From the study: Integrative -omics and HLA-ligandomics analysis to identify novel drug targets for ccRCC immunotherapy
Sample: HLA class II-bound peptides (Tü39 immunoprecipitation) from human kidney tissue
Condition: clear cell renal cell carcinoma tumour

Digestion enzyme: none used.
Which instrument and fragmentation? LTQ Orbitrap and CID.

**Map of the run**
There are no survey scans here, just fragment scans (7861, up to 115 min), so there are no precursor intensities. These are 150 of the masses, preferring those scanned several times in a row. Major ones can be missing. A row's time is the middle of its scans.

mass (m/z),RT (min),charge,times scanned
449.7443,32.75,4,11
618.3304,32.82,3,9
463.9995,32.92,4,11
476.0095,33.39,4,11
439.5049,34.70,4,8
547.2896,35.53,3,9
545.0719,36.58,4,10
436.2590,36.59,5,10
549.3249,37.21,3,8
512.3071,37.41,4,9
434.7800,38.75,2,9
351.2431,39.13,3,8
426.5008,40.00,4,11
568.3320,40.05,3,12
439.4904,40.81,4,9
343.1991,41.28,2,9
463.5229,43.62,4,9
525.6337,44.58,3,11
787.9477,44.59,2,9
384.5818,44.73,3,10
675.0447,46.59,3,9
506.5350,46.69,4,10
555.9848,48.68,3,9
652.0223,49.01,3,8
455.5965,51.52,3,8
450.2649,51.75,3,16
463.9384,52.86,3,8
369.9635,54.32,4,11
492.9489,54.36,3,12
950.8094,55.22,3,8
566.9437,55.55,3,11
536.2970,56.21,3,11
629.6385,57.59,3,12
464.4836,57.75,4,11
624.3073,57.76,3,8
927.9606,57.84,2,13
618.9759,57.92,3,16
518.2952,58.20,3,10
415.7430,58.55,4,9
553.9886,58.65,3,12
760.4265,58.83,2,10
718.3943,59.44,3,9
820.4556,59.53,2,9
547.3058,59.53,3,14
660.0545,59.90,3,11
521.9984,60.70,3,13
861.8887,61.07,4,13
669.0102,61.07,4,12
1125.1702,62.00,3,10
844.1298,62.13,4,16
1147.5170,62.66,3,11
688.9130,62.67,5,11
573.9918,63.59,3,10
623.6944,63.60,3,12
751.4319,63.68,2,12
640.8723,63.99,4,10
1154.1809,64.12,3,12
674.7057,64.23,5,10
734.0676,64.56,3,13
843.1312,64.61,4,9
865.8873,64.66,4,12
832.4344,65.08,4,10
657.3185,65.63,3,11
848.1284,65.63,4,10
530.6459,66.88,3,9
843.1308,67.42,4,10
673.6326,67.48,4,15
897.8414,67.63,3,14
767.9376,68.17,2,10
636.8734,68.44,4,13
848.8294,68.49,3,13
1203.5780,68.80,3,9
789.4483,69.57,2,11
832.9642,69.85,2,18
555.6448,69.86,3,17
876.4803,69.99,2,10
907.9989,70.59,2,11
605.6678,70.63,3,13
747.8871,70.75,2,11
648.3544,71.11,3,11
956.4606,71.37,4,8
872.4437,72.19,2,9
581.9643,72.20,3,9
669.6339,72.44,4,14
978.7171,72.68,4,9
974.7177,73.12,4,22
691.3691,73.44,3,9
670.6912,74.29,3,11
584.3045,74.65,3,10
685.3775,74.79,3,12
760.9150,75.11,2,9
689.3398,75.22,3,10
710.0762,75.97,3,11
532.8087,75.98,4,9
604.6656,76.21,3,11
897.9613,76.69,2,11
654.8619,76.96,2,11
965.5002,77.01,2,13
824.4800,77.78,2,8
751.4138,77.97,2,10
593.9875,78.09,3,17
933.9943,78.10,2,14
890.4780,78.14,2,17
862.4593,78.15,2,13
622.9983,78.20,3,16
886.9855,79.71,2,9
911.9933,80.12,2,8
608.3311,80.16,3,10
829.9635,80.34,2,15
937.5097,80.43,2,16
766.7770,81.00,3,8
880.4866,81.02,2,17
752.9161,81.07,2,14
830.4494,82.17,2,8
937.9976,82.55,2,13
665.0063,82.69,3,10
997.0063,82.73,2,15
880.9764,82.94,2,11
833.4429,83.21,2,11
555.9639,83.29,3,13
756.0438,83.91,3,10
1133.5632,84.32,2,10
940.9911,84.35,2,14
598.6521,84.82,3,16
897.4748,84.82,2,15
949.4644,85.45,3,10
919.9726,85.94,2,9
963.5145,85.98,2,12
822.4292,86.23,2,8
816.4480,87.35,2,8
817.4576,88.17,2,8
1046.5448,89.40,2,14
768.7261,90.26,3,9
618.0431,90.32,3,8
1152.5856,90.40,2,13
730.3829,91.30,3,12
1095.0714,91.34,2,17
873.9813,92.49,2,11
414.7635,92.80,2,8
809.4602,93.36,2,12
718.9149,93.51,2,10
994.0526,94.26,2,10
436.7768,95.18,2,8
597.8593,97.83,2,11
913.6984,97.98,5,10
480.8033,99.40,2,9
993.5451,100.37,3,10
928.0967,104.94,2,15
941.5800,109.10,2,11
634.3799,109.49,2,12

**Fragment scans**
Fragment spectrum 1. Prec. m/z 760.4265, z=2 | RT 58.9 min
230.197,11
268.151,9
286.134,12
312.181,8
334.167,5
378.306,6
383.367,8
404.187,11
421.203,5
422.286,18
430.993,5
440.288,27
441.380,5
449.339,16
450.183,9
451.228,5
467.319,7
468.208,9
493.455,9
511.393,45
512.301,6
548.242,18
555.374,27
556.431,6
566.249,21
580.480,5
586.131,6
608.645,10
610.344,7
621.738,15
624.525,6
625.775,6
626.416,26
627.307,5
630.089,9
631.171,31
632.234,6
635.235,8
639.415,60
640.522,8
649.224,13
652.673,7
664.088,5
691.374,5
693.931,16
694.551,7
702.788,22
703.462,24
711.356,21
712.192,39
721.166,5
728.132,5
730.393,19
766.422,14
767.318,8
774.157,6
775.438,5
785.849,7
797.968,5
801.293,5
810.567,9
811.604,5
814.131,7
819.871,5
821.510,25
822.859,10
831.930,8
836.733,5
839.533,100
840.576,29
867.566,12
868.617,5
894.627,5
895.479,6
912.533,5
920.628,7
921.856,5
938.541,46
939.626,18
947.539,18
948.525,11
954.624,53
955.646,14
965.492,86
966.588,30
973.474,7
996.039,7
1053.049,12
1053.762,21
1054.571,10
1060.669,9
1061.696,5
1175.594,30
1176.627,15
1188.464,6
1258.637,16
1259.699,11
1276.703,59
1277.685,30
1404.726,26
Fragment annotation: 440.29 y_4-H2O | 548.24 b_5-H2O | 566.25 b_5 | 867.57 y_8 | 954.62 y_9 | 965.49 b_9 | 1175.59 b_11 | 1258.64 b_12-H2O | 1259.70 b_12-NH3 | 1276.70 b_12 | 1404.73 b_13
Suggested sequence: DTSYVSLKAPLTKP
Confidence in the match: good, 90%
Protein: C-reactive protein (CRP, P02741)

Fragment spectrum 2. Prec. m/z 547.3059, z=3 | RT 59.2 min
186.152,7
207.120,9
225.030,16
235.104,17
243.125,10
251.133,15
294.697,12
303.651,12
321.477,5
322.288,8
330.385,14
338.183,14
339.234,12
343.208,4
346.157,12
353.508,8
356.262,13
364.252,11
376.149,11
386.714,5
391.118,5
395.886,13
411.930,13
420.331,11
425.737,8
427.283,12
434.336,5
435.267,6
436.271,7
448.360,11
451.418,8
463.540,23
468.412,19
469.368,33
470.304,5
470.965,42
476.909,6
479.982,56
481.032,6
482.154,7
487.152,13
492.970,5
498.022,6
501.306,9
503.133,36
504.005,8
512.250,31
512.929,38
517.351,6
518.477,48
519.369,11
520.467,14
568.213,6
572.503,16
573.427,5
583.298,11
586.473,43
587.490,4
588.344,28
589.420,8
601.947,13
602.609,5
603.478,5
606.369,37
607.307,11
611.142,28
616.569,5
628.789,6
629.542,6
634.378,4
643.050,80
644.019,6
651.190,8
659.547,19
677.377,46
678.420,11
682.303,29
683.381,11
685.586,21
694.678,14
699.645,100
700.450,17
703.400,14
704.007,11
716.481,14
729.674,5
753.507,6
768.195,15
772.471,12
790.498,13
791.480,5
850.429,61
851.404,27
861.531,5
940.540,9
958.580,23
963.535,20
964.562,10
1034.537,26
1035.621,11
Fragment annotation: 207.12 a_2 | 235.10 b_2 | 338.18 y_3-H2O | 386.71 y_7-H2O++ | 425.74 b_8++ | 583.30 b_5 | 588.34 y_5-H2O | 677.38 y_6 | 703.40 y_13++ | 772.47 y_7-H2O | 850.43 b_8 | 861.53 y_8 | 940.54 y_9-H2O | 958.58 y_9 | 963.54 b_9 | 1034.54 b_10
Suggested sequence: YAGKYVPAIAHLIHS
Confidence in the match: good, 90%
Protein: Probable serine carboxypeptidase CPVL (CPVL, Q9H3G5)

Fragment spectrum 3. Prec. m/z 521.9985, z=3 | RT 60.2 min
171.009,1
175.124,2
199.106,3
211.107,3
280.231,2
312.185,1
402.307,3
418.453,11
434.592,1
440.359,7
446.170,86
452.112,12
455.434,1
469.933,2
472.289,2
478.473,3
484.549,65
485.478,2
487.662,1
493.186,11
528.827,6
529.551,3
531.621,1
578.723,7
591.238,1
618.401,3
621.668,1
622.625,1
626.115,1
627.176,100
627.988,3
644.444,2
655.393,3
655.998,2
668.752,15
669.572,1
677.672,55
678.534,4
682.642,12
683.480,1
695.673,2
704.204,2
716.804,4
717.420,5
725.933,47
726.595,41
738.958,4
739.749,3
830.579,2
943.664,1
Fragment annotation: 312.19 b_3 | 472.29 y_7++ | 528.83 y_8++ | 717.42 y_12-NH3++ | 725.93 y_12++
Suggested sequence: IPTPVLIWNKVKR
Confidence in the match: good, 90%
Protein: Insulin-like growth factor-binding protein 7 (IGFBP7, Q16270)

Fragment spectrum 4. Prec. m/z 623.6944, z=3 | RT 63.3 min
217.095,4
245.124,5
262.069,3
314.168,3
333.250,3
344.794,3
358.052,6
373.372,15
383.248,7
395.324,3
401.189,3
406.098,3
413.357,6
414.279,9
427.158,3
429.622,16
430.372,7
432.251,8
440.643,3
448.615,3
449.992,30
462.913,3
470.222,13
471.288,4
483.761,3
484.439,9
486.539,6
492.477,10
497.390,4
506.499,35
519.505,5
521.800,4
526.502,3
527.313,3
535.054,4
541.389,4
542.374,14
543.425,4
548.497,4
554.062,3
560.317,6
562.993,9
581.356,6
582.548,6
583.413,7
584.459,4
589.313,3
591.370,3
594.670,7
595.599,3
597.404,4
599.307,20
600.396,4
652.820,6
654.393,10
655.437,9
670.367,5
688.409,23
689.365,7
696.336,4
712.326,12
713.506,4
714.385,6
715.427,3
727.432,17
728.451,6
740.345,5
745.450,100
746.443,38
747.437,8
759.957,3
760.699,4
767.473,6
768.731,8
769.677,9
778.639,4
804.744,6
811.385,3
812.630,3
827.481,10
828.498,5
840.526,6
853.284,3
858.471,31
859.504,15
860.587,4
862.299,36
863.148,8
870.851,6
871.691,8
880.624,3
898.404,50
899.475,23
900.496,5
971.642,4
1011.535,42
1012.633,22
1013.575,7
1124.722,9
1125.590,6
Fragment annotation: 432.25 y_4 | 470.22 b_4 | 521.80 y_11++ | 560.32 y_5 | 594.67 y_17+++ | 670.37 y_7-H2O | 688.41 y_7 | 696.34 b_6-H2O | 714.39 b_6 | 727.43 y_8-H2O | 759.96 b_15-H2O++ | 840.53 y_9-H2O | 858.47 y_9 | 1011.54 b_9
Suggested sequence: SPERPFLAILGGAKVADK
Confidence in the match: good, 90%
Protein: Phosphoglycerate kinase 1 (PGK1, P00558)

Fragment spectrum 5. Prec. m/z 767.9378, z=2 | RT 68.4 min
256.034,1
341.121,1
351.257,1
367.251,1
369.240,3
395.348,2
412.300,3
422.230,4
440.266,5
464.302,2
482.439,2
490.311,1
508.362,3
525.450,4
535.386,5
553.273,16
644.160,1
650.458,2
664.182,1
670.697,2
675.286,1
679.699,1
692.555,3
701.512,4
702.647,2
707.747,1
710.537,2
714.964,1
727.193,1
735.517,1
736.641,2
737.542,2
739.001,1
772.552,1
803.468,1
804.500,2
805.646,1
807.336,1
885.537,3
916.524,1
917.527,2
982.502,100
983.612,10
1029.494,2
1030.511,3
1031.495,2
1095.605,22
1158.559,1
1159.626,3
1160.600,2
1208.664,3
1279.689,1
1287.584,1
Fragment annotation: 422.23 b_5-H2O | 917.53 b_10 | 982.50 y_9 | 1095.61 y_10 | 1208.66 y_11 | 1279.69 y_12
Suggested sequence: APSAILPLPGQSVER
Confidence in the match: good, 90%
Protein: Inter-alpha-trypsin inhibitor heavy chain H4 (ITIH4, Q14624)

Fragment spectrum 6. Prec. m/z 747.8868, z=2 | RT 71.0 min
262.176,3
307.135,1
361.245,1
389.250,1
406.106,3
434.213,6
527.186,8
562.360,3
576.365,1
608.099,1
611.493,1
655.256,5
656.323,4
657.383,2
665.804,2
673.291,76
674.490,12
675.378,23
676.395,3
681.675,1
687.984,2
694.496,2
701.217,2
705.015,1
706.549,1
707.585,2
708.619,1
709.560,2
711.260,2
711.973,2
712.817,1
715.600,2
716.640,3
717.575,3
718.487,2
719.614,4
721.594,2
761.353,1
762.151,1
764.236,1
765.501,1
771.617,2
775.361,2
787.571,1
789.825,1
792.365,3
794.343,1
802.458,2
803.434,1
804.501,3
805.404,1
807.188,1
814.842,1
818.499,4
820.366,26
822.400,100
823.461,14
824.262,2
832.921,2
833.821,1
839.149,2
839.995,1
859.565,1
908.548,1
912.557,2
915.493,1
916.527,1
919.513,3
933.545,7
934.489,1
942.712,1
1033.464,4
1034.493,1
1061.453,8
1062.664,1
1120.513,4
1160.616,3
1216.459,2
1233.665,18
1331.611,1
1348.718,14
Fragment annotation: 389.25 internal KLF | 434.21 b_5 | 657.38 b_7-H2O | 673.29 y_6 | 675.38 b_7 | 805.40 b_8-NH3 | 820.37 y_7 | 915.49 y_8-H2O | 919.51 b_9 | 1160.62 y_10 | 1233.67 b_12 | 1331.61 b_13-NH3 | 1348.72 b_13
Suggested sequence: GGGYVKLFPNSLDQ
Confidence in the match: firm, 98%
Protein: Calreticulin (CALR, P27797)

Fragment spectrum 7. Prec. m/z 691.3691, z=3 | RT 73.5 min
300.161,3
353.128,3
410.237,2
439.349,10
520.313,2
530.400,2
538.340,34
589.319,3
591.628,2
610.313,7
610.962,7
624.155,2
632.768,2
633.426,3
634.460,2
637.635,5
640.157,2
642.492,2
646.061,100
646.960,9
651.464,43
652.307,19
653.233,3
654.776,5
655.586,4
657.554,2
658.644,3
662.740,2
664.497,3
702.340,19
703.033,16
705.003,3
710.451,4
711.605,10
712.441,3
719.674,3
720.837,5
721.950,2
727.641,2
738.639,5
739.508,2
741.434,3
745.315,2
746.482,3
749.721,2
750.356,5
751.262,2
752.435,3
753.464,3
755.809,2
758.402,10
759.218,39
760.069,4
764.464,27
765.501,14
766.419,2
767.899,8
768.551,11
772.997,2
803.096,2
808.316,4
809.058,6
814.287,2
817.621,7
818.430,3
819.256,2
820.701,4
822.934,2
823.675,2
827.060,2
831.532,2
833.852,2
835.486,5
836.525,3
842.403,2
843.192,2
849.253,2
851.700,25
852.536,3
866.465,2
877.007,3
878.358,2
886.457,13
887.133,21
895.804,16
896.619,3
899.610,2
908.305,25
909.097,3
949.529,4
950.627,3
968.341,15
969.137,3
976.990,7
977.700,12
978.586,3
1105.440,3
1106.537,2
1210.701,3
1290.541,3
Fragment annotation: 702.34 b_12-H2O++ | 758.40 y_12++ | 764.46 y_6 | 767.90 b_13++ | 818.43 y_7-NH3 | 822.93 y_13++ | 835.49 y_7 | 842.40 y_14-H2O++ | 886.46 b_15-H2O++ | 949.53 y_8 | 976.99 b_16++ | 1106.54 b_9-NH3 | 1290.54 b_11-H2O
Suggested sequence: EQLGEYKFQNALLVRYT
Confidence in the match: good, 90%
Protein: Albumin (ALB, P02768)

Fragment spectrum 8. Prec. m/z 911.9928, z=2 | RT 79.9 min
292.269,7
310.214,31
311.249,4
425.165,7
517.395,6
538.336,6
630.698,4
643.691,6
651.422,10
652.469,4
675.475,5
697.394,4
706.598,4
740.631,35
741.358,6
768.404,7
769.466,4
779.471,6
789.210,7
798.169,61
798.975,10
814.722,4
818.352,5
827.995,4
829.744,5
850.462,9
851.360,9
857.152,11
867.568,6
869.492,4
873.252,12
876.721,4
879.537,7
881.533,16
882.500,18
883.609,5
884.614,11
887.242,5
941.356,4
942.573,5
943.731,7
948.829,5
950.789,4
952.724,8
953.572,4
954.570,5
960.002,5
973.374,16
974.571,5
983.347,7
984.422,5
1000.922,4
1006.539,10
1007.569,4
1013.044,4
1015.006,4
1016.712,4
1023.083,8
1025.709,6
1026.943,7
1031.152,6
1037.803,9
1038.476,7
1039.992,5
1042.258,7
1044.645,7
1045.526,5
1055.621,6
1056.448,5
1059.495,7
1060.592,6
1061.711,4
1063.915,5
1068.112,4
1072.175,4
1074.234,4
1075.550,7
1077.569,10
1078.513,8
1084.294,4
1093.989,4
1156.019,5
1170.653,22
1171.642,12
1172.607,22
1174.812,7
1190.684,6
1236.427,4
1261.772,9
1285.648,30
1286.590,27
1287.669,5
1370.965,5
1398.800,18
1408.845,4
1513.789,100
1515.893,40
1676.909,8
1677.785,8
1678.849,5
Fragment annotation: 850.46 y_7 | 1006.54 y_8 | 1060.59 y_9-NH3 | 1077.57 y_9 | 1172.61 b_11 | 1190.68 y_10 | 1261.77 y_11 | 1285.65 b_12 | 1398.80 b_13 | 1408.85 y_12 | 1513.79 b_14 | 1676.91 b_15
Suggested sequence: IDDAFALARAQLLDYK
Confidence in the match: firm, 99%
Protein: Glutamyl aminopeptidase (ENPEP, Q07075)

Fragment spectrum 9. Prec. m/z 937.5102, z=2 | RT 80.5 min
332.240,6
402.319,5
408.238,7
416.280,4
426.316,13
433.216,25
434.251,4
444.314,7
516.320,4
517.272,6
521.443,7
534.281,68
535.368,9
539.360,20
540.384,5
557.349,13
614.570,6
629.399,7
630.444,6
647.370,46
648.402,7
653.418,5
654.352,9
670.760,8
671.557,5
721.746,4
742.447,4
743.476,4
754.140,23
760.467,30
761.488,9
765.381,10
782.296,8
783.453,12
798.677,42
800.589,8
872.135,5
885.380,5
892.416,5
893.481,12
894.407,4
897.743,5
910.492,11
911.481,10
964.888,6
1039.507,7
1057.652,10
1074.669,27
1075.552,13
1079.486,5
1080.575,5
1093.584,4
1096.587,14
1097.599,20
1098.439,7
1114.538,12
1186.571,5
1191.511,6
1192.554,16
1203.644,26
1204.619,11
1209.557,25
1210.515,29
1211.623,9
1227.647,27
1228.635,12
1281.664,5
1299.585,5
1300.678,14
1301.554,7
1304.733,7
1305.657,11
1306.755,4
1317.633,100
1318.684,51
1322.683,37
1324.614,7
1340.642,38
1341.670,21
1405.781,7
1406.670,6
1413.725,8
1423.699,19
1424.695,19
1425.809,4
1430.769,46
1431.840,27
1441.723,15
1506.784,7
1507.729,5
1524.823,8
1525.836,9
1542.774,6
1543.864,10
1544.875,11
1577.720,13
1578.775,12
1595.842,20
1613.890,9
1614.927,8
Fragment annotation: 517.27 y_5-NH3 | 534.28 y_5 | 557.35 b_6 | 647.37 y_6 | 654.35 b_7-NH3 | 742.45 y_7-H2O | 760.47 y_7 | 910.49 b_9-H2O | 911.48 b_9-NH3 | 1114.54 b_10 | 1186.57 y_10-NH3 | 1203.64 y_10 | 1227.65 b_11 | 1228.64 b_11 iso1 | 1300.68 y_11-NH3 | 1317.63 y_11 | 1322.68 b_12-H2O | 1413.73 y_12-NH3 | 1424.70 b_13-NH3 | 1430.77 y_12 | 1441.72 b_13 | 1524.82 b_14-H2O | 1525.84 b_14-NH3 | 1542.77 b_14 | 1543.86 y_13 | 1544.88 y_13 iso1 | 1595.84 b_15-H2O | 1613.89 b_15
Suggested sequence: TGATLINEQWLLTTAKN
Confidence in the match: firm, 99%
Protein: Haptoglobin (HP, P00738) (or a close relative)

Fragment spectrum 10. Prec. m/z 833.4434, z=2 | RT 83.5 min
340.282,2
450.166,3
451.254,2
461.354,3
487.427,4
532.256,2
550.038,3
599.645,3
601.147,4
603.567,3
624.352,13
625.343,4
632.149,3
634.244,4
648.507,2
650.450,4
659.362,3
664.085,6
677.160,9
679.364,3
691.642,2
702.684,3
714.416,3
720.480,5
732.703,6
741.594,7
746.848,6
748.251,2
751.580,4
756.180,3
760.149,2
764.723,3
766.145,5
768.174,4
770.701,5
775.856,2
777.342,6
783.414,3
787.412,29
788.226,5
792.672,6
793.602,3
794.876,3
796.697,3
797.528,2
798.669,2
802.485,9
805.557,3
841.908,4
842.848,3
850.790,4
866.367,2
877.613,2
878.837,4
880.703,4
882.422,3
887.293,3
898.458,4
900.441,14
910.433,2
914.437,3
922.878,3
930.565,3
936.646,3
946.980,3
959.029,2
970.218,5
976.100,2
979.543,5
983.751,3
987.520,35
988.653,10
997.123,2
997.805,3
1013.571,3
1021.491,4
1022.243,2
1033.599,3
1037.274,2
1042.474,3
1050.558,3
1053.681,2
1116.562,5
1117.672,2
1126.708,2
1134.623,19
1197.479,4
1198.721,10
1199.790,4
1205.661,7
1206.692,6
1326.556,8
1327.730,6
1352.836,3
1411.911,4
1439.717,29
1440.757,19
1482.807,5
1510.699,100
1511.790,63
Fragment annotation: 532.26 b_5 | 624.35 y_5 | 679.36 b_6 | 787.41 y_6 | 987.52 y_8 | 1042.47 b_9 | 1116.56 y_9-H2O | 1134.62 y_9 | 1205.66 y_10 | 1439.72 b_12
Suggested sequence: LAEFAFSLYRQLAH
Confidence in the match: good, 90%
Protein: Alpha-1-antitrypsin (SERPINA1, P01009)

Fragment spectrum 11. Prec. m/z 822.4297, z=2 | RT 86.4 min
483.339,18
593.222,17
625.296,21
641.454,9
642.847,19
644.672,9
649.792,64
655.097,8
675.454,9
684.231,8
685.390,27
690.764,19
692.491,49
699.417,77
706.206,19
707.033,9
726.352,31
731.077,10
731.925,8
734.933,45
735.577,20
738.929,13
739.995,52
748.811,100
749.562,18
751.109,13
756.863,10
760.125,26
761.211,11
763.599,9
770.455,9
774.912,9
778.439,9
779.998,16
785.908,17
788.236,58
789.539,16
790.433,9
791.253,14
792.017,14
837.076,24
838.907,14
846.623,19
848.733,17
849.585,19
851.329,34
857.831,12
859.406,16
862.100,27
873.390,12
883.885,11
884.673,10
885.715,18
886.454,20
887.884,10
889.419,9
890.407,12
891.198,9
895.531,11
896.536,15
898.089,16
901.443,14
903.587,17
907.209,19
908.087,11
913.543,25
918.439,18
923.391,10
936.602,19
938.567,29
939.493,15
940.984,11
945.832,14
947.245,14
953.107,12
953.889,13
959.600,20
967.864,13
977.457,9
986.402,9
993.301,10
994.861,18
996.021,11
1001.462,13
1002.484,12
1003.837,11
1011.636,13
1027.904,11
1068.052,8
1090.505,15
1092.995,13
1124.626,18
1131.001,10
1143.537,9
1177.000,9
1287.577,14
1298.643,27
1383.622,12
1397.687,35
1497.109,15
Fragment annotation: 625.30 y_6 | 726.35 y_7 | 756.86 y_13-H2O++ | 901.44 b_7-NH3 | 918.44 b_7 | 938.57 y_9 | 1001.46 b_8-H2O | 1002.48 b_8-NH3 | 1090.51 b_9 | 1124.63 y_10 | 1143.54 b_10-H2O | 1298.64 b_11 | 1397.69 b_12
Suggested sequence: INEYWVLTAAHVVE
Confidence in the match: good, 90%
Protein: Complement C1s subcomponent (C1S, P09871)

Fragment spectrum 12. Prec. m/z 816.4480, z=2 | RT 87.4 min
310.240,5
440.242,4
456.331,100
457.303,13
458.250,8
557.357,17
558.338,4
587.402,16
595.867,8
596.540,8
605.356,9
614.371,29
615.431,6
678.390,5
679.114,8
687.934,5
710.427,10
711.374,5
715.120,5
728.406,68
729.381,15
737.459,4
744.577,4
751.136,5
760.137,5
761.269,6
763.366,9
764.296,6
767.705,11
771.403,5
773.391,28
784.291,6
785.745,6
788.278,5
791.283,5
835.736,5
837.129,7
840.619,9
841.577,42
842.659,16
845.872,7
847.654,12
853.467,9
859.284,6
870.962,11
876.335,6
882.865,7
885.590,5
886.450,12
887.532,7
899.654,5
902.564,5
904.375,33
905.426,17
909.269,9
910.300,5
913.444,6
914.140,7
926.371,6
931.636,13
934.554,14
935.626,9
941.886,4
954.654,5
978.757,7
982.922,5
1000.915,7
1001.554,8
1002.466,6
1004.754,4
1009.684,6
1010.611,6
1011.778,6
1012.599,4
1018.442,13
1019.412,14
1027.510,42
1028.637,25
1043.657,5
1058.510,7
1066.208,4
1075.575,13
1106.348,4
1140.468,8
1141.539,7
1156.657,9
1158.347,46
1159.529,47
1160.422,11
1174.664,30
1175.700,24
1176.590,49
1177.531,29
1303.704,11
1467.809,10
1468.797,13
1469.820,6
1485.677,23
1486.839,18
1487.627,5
Fragment annotation: 456.33 y_4 | 557.36 y_5 | 614.37 y_6 | 710.43 y_7-H2O | 728.41 y_7 | 773.39 b_7-H2O | 886.45 b_8-H2O | 1058.51 b_10-NH3 | 1156.66 y_10-H2O | 1159.53 b_11-NH3 | 1174.66 y_10 | 1176.59 b_11 | 1303.70 y_11 | 1467.81 b_14-H2O | 1468.80 b_14-NH3 | 1469.82 y_13-H2O
Suggested sequence: SGIAEFWINGTPLVK
Confidence in the match: good, 90%
Protein: Serum amyloid P-component (APCS, P02743)

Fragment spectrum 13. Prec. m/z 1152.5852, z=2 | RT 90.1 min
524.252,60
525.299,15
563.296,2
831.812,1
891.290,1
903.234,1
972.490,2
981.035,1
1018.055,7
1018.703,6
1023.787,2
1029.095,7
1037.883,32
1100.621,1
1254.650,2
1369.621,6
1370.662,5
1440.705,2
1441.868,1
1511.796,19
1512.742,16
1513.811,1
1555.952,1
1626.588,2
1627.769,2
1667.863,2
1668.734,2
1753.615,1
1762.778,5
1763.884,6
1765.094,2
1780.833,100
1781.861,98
Fragment annotation: 524.25 y_5 | 563.30 b_11++ | 1018.06 y_19++ | 1254.65 b_12 | 1369.62 b_13 | 1440.71 b_14 | 1667.86 b_16 | 1763.88 y_16 | 1780.83 b_17 | 1781.86 b_17 iso1
Suggested sequence: GPDPSSPAFRIEDANLIPPVPD
Confidence in the match: good, 90%
Protein: Thrombospondin-1 (THBS1, P07996)

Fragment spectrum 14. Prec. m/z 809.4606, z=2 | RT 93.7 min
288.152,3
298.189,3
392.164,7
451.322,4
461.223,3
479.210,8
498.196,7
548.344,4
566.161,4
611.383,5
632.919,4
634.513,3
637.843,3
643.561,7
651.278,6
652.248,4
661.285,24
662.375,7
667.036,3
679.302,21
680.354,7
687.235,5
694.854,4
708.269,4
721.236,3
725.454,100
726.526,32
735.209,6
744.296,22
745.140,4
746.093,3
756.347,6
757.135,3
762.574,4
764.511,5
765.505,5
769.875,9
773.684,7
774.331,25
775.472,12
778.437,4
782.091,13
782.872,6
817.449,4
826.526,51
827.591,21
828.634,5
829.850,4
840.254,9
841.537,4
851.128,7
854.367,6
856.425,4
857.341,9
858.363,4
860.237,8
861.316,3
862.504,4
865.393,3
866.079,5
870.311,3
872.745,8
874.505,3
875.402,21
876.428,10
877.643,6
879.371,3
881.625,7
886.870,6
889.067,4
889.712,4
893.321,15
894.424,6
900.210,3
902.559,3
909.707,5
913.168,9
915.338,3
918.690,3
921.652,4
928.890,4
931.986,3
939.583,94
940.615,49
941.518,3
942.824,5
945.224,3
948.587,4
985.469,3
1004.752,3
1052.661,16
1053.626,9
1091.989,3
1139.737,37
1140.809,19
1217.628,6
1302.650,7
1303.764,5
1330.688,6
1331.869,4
Fragment annotation: 392.16 internal PMY | 611.38 y_5-NH3 | 661.29 b_6-H2O | 679.30 b_6 | 725.45 y_6 | 826.53 y_7 | 875.40 b_8-H2O | 939.58 y_8 | 1052.66 y_9 | 1139.74 y_10 | 1217.63 b_11 | 1330.69 b_12
Suggested sequence: SPMYSIITPNILRL
Confidence in the match: firm, 99%
Protein: Complement C3 (C3, P01024)

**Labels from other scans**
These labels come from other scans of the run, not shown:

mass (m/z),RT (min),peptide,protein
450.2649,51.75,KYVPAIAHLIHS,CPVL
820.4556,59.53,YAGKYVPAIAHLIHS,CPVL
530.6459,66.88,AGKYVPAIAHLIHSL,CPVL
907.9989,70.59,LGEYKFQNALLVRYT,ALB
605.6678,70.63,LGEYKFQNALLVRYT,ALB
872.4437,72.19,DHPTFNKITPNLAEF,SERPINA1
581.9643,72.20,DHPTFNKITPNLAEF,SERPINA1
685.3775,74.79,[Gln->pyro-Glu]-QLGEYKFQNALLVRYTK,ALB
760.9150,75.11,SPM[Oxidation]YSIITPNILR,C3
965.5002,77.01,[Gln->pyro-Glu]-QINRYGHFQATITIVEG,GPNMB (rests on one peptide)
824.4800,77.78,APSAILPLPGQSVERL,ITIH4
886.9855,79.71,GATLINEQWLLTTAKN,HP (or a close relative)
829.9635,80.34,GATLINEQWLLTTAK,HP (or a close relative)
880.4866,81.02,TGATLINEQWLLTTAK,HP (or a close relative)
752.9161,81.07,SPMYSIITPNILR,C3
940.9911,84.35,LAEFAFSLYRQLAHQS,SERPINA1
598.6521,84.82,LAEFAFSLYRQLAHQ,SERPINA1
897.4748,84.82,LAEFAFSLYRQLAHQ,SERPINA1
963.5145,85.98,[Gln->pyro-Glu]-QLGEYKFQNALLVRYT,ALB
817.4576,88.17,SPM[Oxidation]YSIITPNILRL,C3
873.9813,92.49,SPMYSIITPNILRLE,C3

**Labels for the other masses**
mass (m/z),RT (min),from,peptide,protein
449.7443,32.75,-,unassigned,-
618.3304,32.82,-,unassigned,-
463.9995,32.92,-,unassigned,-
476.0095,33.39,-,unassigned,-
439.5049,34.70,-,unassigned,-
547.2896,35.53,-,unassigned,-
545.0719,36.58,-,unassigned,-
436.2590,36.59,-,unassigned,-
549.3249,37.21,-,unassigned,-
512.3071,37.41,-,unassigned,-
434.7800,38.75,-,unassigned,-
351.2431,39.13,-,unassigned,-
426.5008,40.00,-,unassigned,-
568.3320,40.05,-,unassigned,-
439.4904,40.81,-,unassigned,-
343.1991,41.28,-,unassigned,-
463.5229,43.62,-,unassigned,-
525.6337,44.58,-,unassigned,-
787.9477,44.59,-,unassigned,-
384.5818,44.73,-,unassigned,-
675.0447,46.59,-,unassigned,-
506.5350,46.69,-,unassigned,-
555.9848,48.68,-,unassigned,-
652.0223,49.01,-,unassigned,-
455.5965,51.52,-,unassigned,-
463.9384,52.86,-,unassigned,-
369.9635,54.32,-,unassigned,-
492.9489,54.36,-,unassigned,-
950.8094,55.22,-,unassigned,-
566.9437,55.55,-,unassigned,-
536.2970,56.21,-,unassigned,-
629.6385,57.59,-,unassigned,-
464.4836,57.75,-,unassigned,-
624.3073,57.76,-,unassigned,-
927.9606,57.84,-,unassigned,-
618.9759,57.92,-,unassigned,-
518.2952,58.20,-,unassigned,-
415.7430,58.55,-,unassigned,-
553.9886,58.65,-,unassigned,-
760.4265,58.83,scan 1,DTSYVSLKAPLTKP,CRP
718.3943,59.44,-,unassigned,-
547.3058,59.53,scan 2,YAGKYVPAIAHLIHS,CPVL
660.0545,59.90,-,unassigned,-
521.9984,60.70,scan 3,IPTPVLIWNKVKR,IGFBP7
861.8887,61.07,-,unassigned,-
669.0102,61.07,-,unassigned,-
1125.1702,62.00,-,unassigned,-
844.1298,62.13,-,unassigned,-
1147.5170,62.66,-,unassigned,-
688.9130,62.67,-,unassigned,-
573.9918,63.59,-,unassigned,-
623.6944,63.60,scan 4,SPERPFLAILGGAKVADK,PGK1
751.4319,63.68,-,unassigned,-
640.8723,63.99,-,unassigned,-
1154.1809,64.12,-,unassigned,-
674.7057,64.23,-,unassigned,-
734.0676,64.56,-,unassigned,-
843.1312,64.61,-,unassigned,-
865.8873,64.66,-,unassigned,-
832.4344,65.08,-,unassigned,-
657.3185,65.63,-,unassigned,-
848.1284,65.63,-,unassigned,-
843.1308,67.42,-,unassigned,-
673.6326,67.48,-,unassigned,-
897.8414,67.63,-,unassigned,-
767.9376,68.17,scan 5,APSAILPLPGQSVER,ITIH4
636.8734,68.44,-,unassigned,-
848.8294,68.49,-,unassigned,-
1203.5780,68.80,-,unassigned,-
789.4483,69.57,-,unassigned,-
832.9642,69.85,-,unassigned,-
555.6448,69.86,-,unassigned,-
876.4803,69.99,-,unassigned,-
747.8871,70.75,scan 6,GGGYVKLFPNSLDQ,CALR
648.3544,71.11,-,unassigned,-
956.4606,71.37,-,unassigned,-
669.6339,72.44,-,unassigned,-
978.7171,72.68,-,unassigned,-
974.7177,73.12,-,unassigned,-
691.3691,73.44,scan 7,EQLGEYKFQNALLVRYT,ALB
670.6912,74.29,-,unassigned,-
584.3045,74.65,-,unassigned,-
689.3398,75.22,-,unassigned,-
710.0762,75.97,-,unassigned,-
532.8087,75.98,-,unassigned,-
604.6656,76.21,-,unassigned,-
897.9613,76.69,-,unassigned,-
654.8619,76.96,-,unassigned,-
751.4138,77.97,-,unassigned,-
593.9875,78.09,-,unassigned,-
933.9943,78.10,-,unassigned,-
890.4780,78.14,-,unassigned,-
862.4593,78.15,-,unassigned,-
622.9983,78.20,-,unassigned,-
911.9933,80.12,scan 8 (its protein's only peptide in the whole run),IDDAFALARAQLLDYK,ENPEP (rests on one peptide)
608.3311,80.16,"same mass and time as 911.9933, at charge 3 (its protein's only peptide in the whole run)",IDDAFALARAQLLDYK,ENPEP (rests on one peptide)
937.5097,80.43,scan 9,TGATLINEQWLLTTAKN,HP (or a close relative)
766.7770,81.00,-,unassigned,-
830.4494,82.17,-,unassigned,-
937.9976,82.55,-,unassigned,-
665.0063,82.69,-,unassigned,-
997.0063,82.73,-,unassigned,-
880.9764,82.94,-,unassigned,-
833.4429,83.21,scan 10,LAEFAFSLYRQLAH,SERPINA1
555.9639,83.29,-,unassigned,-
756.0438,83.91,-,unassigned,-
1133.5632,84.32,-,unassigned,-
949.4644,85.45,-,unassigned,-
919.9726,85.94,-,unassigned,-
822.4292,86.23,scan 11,INEYWVLTAAHVVE,C1S
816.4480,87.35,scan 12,SGIAEFWINGTPLVK,APCS
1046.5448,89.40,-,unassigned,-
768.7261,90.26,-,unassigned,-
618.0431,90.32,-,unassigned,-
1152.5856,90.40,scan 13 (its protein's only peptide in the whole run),GPDPSSPAFRIEDANLIPPVPD,THBS1 (rests on one peptide)
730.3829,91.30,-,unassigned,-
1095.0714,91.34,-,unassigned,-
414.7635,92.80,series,"probably an ethoxylated polymer, in a series 44.026 Da apart in neutral mass",-
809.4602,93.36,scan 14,SPMYSIITPNILRL,C3
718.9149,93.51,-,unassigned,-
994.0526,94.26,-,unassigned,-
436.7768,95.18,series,"probably an ethoxylated polymer, in a series 44.026 Da apart in neutral mass",-
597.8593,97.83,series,"probably an ethoxylated polymer, in a series 44.026 Da apart in neutral mass",-
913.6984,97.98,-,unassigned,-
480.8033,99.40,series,"probably an ethoxylated polymer, in a series 44.026 Da apart in neutral mass",-
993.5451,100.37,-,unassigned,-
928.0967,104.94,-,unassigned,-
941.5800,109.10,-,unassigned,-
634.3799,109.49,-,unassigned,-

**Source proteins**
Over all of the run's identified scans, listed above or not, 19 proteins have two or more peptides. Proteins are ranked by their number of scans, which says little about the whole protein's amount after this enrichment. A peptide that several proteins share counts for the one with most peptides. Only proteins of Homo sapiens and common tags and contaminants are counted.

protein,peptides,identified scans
"Haptoglobin (HP, P00738) (or a close relative)",7,43
"Complement C3 (C3, P01024)",4,31
"Albumin (ALB, P02768)",5,27
"Probable serine carboxypeptidase CPVL (CPVL, Q9H3G5)",3,17
"C-reactive protein (CRP, P02741)",6,14
"Alpha-1-antitrypsin (SERPINA1, P01009)",5,14
"Calreticulin (CALR, P27797)",2,14
"Phosphoglycerate kinase 1 (PGK1, P00558)",2,8
"Inter-alpha-trypsin inhibitor heavy chain H4 (ITIH4, Q14624)",2,8
"Alpha-2-macroglobulin (A2M, P01023)",4,7
"Serum amyloid P-component (APCS, P02743)",3,7
"Lipopolysaccharide-binding protein (LBP, P18428)",2,6
"Insulin-like growth factor-binding protein 7 (IGFBP7, Q16270)",2,4
"Vascular cell adhesion protein 1 (VCAM1, P19320)",2,4
"HLA class I histocompatibility antigen, B alpha chain (HLA-B, P01889) (or a close relative)",2,4
"Immunoglobulin heavy variable 3-30-5 (IGHV3-30-5, P0DP03) (or a close relative)",2,3
"Alpha-1B-glycoprotein (A1BG, P04217)",2,3
"Complement C4-A (C4A, P0C0L4) (or a close relative)",2,2
"Complement C1s subcomponent (C1S, P09871)",2,2